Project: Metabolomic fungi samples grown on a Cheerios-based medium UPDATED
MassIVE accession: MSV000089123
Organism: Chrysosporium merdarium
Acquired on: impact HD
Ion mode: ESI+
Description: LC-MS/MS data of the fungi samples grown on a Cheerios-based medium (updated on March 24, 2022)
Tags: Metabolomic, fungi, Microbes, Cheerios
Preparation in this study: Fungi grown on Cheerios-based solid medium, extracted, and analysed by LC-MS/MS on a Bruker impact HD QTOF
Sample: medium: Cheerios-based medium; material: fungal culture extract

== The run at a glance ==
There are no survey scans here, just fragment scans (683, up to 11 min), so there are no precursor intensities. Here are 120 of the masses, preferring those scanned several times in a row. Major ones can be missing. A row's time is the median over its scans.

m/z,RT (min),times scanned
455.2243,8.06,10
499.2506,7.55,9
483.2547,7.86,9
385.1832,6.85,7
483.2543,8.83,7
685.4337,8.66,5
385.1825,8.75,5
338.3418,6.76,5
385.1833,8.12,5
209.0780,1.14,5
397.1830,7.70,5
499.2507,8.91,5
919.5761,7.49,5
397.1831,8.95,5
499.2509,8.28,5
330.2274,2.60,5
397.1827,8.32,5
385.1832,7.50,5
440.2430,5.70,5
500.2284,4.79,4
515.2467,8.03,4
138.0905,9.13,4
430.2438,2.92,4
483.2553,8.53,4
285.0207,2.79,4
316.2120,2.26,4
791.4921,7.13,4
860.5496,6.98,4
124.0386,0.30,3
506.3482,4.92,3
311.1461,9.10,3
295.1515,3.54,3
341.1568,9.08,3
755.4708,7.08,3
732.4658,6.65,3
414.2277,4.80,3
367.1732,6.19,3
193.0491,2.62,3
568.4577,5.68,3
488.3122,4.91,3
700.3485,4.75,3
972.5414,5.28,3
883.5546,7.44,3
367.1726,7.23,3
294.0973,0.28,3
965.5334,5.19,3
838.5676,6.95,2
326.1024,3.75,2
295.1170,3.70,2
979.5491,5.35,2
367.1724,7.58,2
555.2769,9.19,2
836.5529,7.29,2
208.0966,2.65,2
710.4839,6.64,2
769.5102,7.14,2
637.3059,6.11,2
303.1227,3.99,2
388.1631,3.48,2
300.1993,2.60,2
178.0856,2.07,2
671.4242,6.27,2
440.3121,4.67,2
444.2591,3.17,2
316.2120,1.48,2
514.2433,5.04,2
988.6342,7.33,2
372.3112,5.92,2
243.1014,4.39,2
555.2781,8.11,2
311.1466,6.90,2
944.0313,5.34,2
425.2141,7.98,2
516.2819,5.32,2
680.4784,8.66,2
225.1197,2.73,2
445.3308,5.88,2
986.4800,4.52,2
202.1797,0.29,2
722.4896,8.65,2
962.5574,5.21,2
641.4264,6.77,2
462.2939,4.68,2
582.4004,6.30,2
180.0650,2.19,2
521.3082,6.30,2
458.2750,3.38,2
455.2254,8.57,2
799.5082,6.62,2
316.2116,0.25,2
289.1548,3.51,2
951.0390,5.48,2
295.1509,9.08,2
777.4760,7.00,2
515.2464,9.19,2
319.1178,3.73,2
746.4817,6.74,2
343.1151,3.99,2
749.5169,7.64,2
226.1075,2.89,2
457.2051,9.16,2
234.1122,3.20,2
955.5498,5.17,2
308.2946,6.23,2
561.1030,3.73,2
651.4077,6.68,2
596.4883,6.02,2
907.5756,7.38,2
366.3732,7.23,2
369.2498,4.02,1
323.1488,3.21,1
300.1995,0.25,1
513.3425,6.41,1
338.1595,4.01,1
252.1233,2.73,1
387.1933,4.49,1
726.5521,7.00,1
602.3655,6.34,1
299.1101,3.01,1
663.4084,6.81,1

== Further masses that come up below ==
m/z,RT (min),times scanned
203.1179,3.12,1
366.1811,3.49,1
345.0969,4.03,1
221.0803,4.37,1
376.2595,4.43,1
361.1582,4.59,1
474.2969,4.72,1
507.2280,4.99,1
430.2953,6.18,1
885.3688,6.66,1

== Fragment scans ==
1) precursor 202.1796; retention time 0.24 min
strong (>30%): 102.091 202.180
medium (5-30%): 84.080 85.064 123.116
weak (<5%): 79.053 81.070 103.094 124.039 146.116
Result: C11H23NO2, seen as [M+H]+. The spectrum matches 4-Hydroxy-1-(2-hydroxyethyl)-2,2,6,6-tetramethylpiperidine, CC1(C)CC(O)CC(C)(C)N1CCO (MSI level 2).
Fragment ions:
81.070 C6H9+
84.080 C5H10N+ tetrahydropyridinium (piperidine type)
85.064 C5H9O+
102.091 C5H12NO+
123.116 C9H15+
146.116 C7H16NO2+
202.180 C11H24NO2+ (precursor)

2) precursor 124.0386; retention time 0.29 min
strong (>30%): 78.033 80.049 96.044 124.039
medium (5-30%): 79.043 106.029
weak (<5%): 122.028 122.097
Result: [M+H]+ of nicotinic acid (C6H5NO2); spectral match. O=C(O)c1cccnc1.
Fragment ions:
78.033 C5H4N+
80.049 C5H6N+
96.044 C5H6NO+
106.029 C6H4NO+
124.039 C6H6NO2+ (precursor)

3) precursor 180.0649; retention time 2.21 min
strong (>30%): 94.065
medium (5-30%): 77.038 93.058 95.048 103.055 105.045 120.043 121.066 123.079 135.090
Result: [M+H]+ of C9H9NO3, probably 4-Acetamidobenzoic acid, CC(=O)Nc1ccc(C(=O)O)cc1. Class: Benzene and substituted derivatives.
Chance of each structure for C9H9NO3 [M+H]+:
4-Acetamidobenzoic acid, CC(=O)Nc1ccc(C(=O)O)cc1 0.81
not listed 0.19
Fragment ions:
77.038 C6H5+ phenyl
94.065 C6H8N+
95.048 C6H7O+
103.055 C8H7+
120.043 C7H6NO+

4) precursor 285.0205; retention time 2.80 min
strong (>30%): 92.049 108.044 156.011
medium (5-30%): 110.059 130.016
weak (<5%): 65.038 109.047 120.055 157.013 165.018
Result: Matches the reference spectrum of Sulfachloropyridazine. Formula C10H9ClN4O2S, ion [M+H]+, structure S(=O)(=O)(Nc1ccc(Cl)nn1)c1ccc(N)cc1.
Fragment ions:
65.038 C5H5+
92.049 C6H6N+ (piece *c1ccc(N)cc1)
108.044 C6H6NO+
110.059 C6H8NO+
120.055 C6H6N3+
130.016 C4H5ClN3+ (piece *Nc1ccc(Cl)nn1)
156.011 C6H6NO2S+ (piece *S(=O)(=O)c1ccc(N)cc1)

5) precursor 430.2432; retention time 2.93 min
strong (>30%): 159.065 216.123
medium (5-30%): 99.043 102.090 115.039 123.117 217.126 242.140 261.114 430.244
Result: [M+H]+ of C21H35NO8, probably COC(=O)CCC(=O)OCCN1C(C)(C)CC(OC(=O)CCC(=O)OC)CC1(C)C.
Chance of each structure for C21H35NO8 [M+H]+:
COC(=O)CCC(=O)OCCN1C(C)(C)CC(OC(=O)CCC(=O)OC)CC1(C)C 0.78
not listed 0.22
Fragment ions:
99.043 C5H7O2+
102.090 C5H12NO+
115.039 C5H7O3+ (piece *C(=O)CCC(=O)OC)
123.117 C9H15+
159.065 C7H11O4+ (piece *CCOC(=O)CCC(=O)OC)
216.123 C10H18NO4+
430.244 C21H36NO8+ (precursor)

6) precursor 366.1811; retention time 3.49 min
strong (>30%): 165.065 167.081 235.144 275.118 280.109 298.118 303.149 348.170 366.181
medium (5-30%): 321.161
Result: C21H23N3O3, [M+H]+: Brevianamide A or an isomer (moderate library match). CC1(C)C2CC34CCCN3C(=O)C2(CC12Nc1ccccc1C2=O)NC4=O.
Fragment ions:
165.065 C8H9N2O2+
167.081 C8H11N2O2+
280.109 C18H16O3+•
298.118 C16H16N3O3+
303.149 C20H19N2O+
348.170 C21H22N3O2+
366.181 C21H24N3O3+ (precursor)

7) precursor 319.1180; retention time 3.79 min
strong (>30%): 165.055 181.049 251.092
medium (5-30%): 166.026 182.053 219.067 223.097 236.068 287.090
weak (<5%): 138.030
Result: Dechlorogriseofulvin, C17H18O6, [M+H]+, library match (level 2). SMILES O=C1c2c(OC)cc(OC)cc2OC12C(OC)=CC(=O)CC2C.
Fragment ions:
165.055 C9H9O3+
181.049 C9H9O4+
223.097 C12H15O4+
251.092 C13H15O5+
287.090 C16H15O5+

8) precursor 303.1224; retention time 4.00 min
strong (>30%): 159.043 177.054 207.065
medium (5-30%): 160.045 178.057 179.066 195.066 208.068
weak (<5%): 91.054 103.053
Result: [M+H-H2O]+ of C17H20O6, probably mycophenolic acid, COc1c(C)c2c(c(O)c1CC=C(C)CCC(=O)O)C(=O)OC2.
Chance of each structure for C17H20O6 [M+H-H2O]+:
mycophenolic acid, COc1c(C)c2c(c(O)c1CC=C(C)CCC(=O)O)C(=O)OC2 0.88
COc1c(C)c2c(c(O)c1CC=C(C)CCC(=O)O)CC(=O)O2 0.03
not listed 0.09
Fragment ions:
159.043 C10H7O2+
177.054 C10H9O3+
207.065 C11H11O4+ (piece *Cc1c(O)c2c(c(C)c1OC)COC2=O)

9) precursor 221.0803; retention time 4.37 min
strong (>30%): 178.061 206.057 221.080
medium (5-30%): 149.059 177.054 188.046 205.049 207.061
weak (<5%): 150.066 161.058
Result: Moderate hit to Eugenitin, c1(C)cc(=O)c2c(O)c(C)c(OC)cc2o1; C12H12O4 as [M+H]+. The formula is firmer than the structure.
Fragment ions:
149.059 C9H9O2+
161.058 C10H9O2+
177.054 C10H9O3+
178.061 C10H10O3+•
205.049 C11H9O4+
206.057 C11H10O4+•
221.080 C12H13O4+ (precursor)

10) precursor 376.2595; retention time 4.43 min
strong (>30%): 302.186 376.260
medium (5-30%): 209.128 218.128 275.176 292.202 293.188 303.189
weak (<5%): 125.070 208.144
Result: [M+H]+ of C21H33N3O3, probably CC(C)(C)C(=O)Nc1cc(NC(=O)C(C)(C)C)cc(NC(=O)C(C)(C)C)c1.
Chance of each structure for C21H33N3O3 [M+H]+:
CC(C)(C)C(=O)Nc1cc(NC(=O)C(C)(C)C)cc(NC(=O)C(C)(C)C)c1 0.71
not listed 0.29
Fragment ions:
125.070 C6H9N2O+
208.144 C11H18N3O+
209.128 C11H17N2O2+
218.128 C12H16N3O+
376.260 C21H34N3O3+ (precursor)

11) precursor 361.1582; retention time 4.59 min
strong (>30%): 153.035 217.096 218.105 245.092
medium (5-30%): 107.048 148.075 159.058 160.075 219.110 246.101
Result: [M+H]+ of C19H24N2O3S, probably Fusaperazine E, CSC1C(=O)N(C)C(=Cc2ccc(OCC=C(C)C)cc2)C(=O)N1C.
Chance of each structure for C19H24N2O3S [M+H]+:
Fusaperazine E, CSC1C(=O)N(C)C(=Cc2ccc(OCC=C(C)C)cc2)C(=O)N1C 0.80
not listed 0.20
Fragment ions:
107.048 C7H7O+
148.075 C9H10NO+
159.058 C6H11N2OS+
160.075 C10H10NO+
217.096 C12H13N2O2+
218.105 C12H14N2O2+•

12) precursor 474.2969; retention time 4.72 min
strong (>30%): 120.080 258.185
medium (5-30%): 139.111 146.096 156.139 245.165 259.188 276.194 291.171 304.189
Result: Tentatively Beauveriolide VII, CCCCC(C)C1CC(=O)NC(Cc2ccccc2)C(=O)NC(C)C(=O)NC(C(C)C)C(=O)O1 or a related isomer (C26H39N3O5, [M+H]+). Class: Peptidomimetics.
Fragment ions:
120.080 C8H10N+
139.111 C9H15O+
146.096 C10H12N+
245.165 C15H21N2O+
258.185 C17H24NO+
276.194 C17H26NO2+
304.189 C18H26NO3+

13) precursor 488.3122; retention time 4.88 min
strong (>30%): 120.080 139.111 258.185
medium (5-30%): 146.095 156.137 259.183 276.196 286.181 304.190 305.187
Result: Tentatively Beauveriolide III, CCCCC(C)C1CC(O)=NC(Cc2ccccc2)C(O)=NC(C)C(O)=NC(C(C)CC)C(=O)O1 or a related isomer (C27H41N3O5, [M+H]+).
Chance of each structure for C27H41N3O5 [M+H]+:
Beauveriolide III, CCCCC(C)C1CC(O)=NC(Cc2ccccc2)C(O)=NC(C)C(O)=NC(C(C)CC)C(=O)O1 0.23
Beauverolide I, CCCCC(C)C1CC(=O)NC(Cc2ccccc2)C(=O)NC(C)C(=O)NC(CC(C)C)C(=O)O1 0.13
not listed 0.64
Fragment ions:
120.080 C8H10N+
139.111 C9H15O+
146.095 C10H12N+
156.137 C9H18NO+
258.185 C17H24NO+
304.190 C18H26NO3+

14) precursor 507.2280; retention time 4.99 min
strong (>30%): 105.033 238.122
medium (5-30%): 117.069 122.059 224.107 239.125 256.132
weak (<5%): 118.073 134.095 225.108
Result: Asperphenamate, C32H30N2O4, [M+H]+, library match (level 2). SMILES O=C(NC(COC(=O)C(Cc1ccccc1)NC(=O)c1ccccc1)Cc1ccccc1)c1ccccc1.
Fragment ions:
105.033 C7H5O+ benzoyl
117.069 C9H9+
122.059 C7H8NO+ (piece *NC(=O)c1ccccc1)
238.122 C16H16NO+ (piece *CC(Cc1ccccc1)NC(=O)c1ccccc1)
256.132 C16H18NO2+

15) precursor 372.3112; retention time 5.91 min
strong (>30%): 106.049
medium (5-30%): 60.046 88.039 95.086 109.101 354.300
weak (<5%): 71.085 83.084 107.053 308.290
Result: Putatively Ser-C18:0 (C21H41NO4, [M+H]+): CCCCCCCCCCCCCCCCCC(=O)NC(CO)C(=O)O Chain isomers are possible.
Fragment ions:
88.039 C3H6NO2+
95.086 C7H11+
106.049 C3H8NO3+
109.101 C8H13+
354.300 C21H40NO3+

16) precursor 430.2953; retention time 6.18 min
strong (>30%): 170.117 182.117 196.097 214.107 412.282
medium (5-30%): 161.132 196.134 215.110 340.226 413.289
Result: [M+H]+ of C26H39NO4; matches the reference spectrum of CCC(C)c1c(O)c(C(=O)C2C3C(C)CC(C)CC3C=CC2C2(C)OC2C)c(O)n1C. No standard was run, so an isomer is possible.
Fragment ions:
161.132 C12H17+
170.117 C9H16NO2+ (piece *c1c(O)c(C(C)CC)n(C)c1O)
182.117 C10H16NO2+
214.107 C10H16NO4+
340.226 C22H30NO2+
412.282 C26H38NO3+
413.289 C26H39NO3+•

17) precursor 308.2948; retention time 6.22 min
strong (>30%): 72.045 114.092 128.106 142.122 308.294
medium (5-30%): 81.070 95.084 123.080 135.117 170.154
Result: Tentatively the lipid FA 18:2 amide of dimethylamine (C20H37NO, [M+H]+).
Fragment ions:
72.045 C3H6NO+
81.070 C6H9+
95.084 C7H11+
128.106 C7H14NO+
135.117 C10H15+
142.122 C8H16NO+
170.154 C10H20NO+
308.294 C20H38NO+ (precursor)

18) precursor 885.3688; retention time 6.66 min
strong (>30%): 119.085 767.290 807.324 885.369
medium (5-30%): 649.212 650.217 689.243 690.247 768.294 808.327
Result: Tentatively CC(C)(c1ccccc1)c1ccc(OP2(=O)OCC3(CO2)COP(=O)(Oc2ccc(C(C)(C)c4ccccc4)cc2C(C)(C)c2ccccc2)OC3)c(C(C)(C)c2ccccc2)c1 (C53H58O8P2, [M+H]+).
Chance of each structure for C53H58O8P2 [M+H]+:
CC(C)(c1ccccc1)c1ccc(OP2(=O)OCC3(CO2)COP(=O)(Oc2ccc(C(C)(C)c4ccccc4)cc2C(C)(C)c2ccccc2)OC3)c(C(C)(C)c2ccccc2)c1 0.55
not listed 0.45
Fragment ions:
119.085 C9H11+
649.212 C42H34O5P+
689.243 C45H38O5P+
808.327 C47H54O8P2+•
885.369 C53H59O8P2+ (precursor)

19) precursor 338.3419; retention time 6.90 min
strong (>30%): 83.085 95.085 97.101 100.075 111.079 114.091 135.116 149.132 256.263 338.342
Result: Lipid FA 22:1 amide (C22H43NO, [M+H]+), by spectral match. Double-bond position and branching are not determined.
Fragment ions:
83.085 C6H11+
95.085 C7H11+
97.101 C7H13+
100.075 C5H10NO+
111.079 C7H11O+
114.091 C6H12NO+
135.116 C10H15+
149.132 C11H17+
338.342 C22H44NO+ (precursor)

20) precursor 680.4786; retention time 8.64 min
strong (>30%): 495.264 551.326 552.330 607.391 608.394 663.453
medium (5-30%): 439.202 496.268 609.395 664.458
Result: [M+NH4]+ of C42H63O4P, probably Tris(2,4-di-tert-butylphenyl)phosphate, CC(C)(C)c1ccc(OP(=O)(Oc2ccc(C(C)(C)C)cc2C(C)(C)C)Oc2ccc(C(C)(C)C)cc2C(C)(C)C)c(C(C)(C)C)c1.
Chance of each structure for C42H63O4P [M+NH4]+:
Tris(2,4-di-tert-butylphenyl)phosphate, CC(C)(C)c1ccc(OP(=O)(Oc2ccc(C(C)(C)C)cc2C(C)(C)C)Oc2ccc(C(C)(C)C)cc2C(C)(C)C)c(C(C)(C)C)c1 0.80
not listed 0.20
Fragment ions:
439.202 C26H32O4P+
495.264 C30H40O4P+
551.326 C34H48O4P+
607.391 C38H56O4P+
663.453 C42H64O4P+
664.458 C42H65O4P+•

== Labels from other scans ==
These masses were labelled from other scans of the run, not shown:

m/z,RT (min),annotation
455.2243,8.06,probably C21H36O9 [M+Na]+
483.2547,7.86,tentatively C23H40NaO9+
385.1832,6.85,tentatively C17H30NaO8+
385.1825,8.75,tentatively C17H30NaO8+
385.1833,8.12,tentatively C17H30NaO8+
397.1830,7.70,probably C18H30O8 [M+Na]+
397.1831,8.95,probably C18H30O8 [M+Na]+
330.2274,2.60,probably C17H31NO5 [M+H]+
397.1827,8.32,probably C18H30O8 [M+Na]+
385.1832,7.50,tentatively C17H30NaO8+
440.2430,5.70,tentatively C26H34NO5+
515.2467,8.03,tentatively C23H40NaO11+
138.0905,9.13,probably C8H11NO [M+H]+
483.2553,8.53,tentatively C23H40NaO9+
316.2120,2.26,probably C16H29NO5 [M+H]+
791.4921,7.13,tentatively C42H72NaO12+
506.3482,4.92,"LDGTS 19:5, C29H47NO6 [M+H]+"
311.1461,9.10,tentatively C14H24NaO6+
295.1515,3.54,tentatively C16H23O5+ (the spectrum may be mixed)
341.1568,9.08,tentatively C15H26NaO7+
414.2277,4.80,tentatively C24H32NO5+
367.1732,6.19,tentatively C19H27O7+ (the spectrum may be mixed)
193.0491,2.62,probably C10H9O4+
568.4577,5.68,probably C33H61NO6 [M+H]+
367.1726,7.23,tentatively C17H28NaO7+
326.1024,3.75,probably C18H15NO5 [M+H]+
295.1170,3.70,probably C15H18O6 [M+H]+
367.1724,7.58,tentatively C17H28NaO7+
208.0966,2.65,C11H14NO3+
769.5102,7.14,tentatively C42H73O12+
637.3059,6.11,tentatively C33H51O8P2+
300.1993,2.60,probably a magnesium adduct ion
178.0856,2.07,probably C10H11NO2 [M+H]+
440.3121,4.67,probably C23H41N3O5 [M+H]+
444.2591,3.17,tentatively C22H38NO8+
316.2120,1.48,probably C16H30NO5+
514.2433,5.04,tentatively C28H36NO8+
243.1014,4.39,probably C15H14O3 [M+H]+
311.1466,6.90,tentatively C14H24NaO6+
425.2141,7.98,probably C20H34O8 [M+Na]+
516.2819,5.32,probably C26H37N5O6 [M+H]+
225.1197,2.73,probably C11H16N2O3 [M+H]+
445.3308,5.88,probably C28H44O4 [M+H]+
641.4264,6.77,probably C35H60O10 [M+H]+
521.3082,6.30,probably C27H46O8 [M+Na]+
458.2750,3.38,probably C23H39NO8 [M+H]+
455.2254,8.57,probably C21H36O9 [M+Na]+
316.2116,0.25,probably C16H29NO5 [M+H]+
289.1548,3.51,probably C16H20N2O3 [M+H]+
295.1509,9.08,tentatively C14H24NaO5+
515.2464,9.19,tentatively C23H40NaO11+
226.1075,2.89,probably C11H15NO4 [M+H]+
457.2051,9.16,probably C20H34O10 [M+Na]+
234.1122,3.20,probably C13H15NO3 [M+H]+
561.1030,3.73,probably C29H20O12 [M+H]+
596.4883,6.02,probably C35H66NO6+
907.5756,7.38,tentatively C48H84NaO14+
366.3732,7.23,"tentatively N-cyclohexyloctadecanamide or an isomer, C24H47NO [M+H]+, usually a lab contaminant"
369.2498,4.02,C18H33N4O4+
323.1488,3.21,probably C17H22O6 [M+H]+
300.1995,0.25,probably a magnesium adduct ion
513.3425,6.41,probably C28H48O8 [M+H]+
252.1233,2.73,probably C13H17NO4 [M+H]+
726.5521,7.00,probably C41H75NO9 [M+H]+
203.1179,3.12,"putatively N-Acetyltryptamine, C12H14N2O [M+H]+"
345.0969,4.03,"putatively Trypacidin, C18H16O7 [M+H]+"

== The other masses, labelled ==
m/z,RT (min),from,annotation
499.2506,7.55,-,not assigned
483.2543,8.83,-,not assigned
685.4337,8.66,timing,"probably [M+Na]+ of the molecule that gives 680.4784 (likely Tris(2,4-di-tert-butylphenyl)phosphate), usually a lab contaminant"
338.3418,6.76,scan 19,"putatively FA 22:1 amide, C22H43NO [M+H]+, usually a lab contaminant"
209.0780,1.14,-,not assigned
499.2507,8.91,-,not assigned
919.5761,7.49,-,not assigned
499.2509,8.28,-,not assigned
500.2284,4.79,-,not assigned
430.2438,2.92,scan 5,"likely COC(=O)CCC(=O)OCCN1C(C)(C)CC(OC(=O)CCC(=O)OC)CC1(C)C, C21H35NO8 [M+H]+, usually a lab contaminant"
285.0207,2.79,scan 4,"putatively Sulfachloropyridazine, C10H9ClN4O2S [M+H]+, often an added standard"
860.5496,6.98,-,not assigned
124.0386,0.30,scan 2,"putatively nicotinic acid, C6H5NO2 [M+H]+"
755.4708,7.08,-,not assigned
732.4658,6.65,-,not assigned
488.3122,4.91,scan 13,"tentatively Beauveriolide III or an isomer, C27H41N3O5 [M+H]+"
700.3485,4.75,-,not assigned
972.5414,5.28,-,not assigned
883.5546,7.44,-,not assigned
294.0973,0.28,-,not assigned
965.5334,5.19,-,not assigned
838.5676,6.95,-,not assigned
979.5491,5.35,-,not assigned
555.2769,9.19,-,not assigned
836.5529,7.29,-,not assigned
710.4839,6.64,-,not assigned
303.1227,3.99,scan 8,"likely mycophenolic acid, C17H20O6 [M+H-H2O]+"
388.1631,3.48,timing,probably [M+Na]+ of the molecule that gives 366.1811 (tentatively Brevianamide A or an isomer)
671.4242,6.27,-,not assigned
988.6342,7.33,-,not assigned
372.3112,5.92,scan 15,"putatively Ser-C18:0 or an isomer, C21H41NO4 [M+H]+"
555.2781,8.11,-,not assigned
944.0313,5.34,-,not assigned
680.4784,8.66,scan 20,"likely Tris(2,4-di-tert-butylphenyl)phosphate, C42H63O4P [M+NH4]+, usually a lab contaminant"
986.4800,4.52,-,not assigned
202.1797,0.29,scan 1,"putatively 4-Hydroxy-1-(2-hydroxyethyl)-2,2,6,6-tetramethylpiperidine, C11H23NO2 [M+H]+, usually a lab contaminant"
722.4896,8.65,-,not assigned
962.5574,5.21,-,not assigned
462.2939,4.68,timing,probably [M+Na]+ of the molecule that gives 440.3121 (C23H41N3O5)
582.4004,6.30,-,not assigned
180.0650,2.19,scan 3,"likely 4-Acetamidobenzoic acid, C9H9NO3 [M+H]+"
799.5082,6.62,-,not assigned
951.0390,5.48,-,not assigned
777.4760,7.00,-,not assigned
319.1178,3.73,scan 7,"putatively Dechlorogriseofulvin, C17H18O6 [M+H]+"
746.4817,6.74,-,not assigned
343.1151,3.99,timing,probably [M+Na]+ of the molecule that gives 303.1227 (likely mycophenolic acid)
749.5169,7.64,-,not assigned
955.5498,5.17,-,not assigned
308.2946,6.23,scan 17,"tentatively FA 18:2 amide of dimethylamine, C20H37NO [M+H]+"
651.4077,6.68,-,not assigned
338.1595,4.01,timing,probably [M+NH4]+ of the molecule that gives 303.1227 (likely mycophenolic acid)
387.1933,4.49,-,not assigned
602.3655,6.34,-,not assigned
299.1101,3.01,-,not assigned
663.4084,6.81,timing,probably [M+Na]+ of the molecule that gives 641.4264 (C35H60O10)
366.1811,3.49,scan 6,"tentatively Brevianamide A or an isomer, C21H23N3O3 [M+H]+"
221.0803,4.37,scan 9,"tentatively Eugenitin or an isomer, C12H12O4 [M+H]+"
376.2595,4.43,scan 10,"likely CC(C)(C)C(=O)Nc1cc(NC(=O)C(C)(C)C)cc(NC(=O)C(C)(C)C)c1, C21H33N3O3 [M+H]+, usually a lab contaminant"
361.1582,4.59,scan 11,"likely Fusaperazine E, C19H24N2O3S [M+H]+"
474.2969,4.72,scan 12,"tentatively Beauveriolide VII or an isomer, C26H39N3O5 [M+H]+"
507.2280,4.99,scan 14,"putatively Asperphenamate, C32H30N2O4 [M+H]+"
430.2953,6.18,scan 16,"putatively CCC(C)c1c(O)c(C(=O)C2C3C(C)CC(C)CC3C=CC2C2(C)OC2C)c(O)n1C, C26H39NO4 [M+H]+"
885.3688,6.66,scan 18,"tentatively CC(C)(c1ccccc1)c1ccc(OP2(=O)OCC3(CO2)COP(=O)(Oc2ccc(C(C)(C)c4ccccc4)cc2C(C)(C)c2ccccc2)OC3)c(C(C)(C)c2ccccc2)c1, C53H58O8P2 [M+H]+, usually a lab contaminant"

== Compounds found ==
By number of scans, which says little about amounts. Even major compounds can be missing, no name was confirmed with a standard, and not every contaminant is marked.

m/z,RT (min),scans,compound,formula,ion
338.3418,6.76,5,"putatively FA 22:1 amide, usually a lab contaminant",C22H43NO,[M+H]+
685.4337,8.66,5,"likely Tris(2,4-di-tert-butylphenyl)phosphate, usually a lab contaminant",C42H63O4P,probably [M+Na]+
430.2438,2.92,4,"likely COC(=O)CCC(=O)OCCN1C(C)(C)CC(OC(=O)CCC(=O)OC)CC1(C)C, usually a lab contaminant",C21H35NO8,[M+H]+
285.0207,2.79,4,"putatively Sulfachloropyridazine, often an added standard",C10H9ClN4O2S,[M+H]+
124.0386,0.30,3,putatively nicotinic acid,C6H5NO2,[M+H]+
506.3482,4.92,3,LDGTS 19:5,C29H47NO6,[M+H]+
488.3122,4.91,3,tentatively Beauveriolide III or an isomer,C27H41N3O5,[M+H]+
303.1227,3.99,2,likely mycophenolic acid,C17H20O6,[M+H-H2O]+
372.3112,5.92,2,putatively Ser-C18:0 or an isomer,C21H41NO4,[M+H]+
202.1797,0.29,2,"putatively 4-Hydroxy-1-(2-hydroxyethyl)-2,2,6,6-tetramethylpiperidine, usually a lab contaminant",C11H23NO2,[M+H]+
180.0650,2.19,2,likely 4-Acetamidobenzoic acid,C9H9NO3,[M+H]+
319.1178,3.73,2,putatively Dechlorogriseofulvin,C17H18O6,[M+H]+
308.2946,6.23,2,tentatively FA 18:2 amide of dimethylamine,C20H37NO,[M+H]+
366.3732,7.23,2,"tentatively N-cyclohexyloctadecanamide or an isomer, usually a lab contaminant",C24H47NO,[M+H]+
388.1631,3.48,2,tentatively Brevianamide A or an isomer,C21H23N3O3,probably [M+Na]+
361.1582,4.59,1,likely Fusaperazine E,C19H24N2O3S,[M+H]+
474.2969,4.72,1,tentatively Beauveriolide VII or an isomer,C26H39N3O5,[M+H]+
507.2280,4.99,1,putatively Asperphenamate,C32H30N2O4,[M+H]+
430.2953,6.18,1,putatively CCC(C)c1c(O)c(C(=O)C2C3C(C)CC(C)CC3C=CC2C2(C)OC2C)c(O)n1C,C26H39NO4,[M+H]+
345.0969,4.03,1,putatively Trypacidin,C18H16O7,[M+H]+
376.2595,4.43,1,"likely CC(C)(C)C(=O)Nc1cc(NC(=O)C(C)(C)C)cc(NC(=O)C(C)(C)C)c1, usually a lab contaminant",C21H33N3O3,[M+H]+
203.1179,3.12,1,putatively N-Acetyltryptamine,C12H14N2O,[M+H]+
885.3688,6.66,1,"tentatively CC(C)(c1ccccc1)c1ccc(OP2(=O)OCC3(CO2)COP(=O)(Oc2ccc(C(C)(C)c4ccccc4)cc2C(C)(C)c2ccccc2)OC3)c(C(C)(C)c2ccccc2)c1, usually a lab contaminant",C53H58O8P2,[M+H]+
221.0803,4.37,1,tentatively Eugenitin or an isomer,C12H12O4,[M+H]+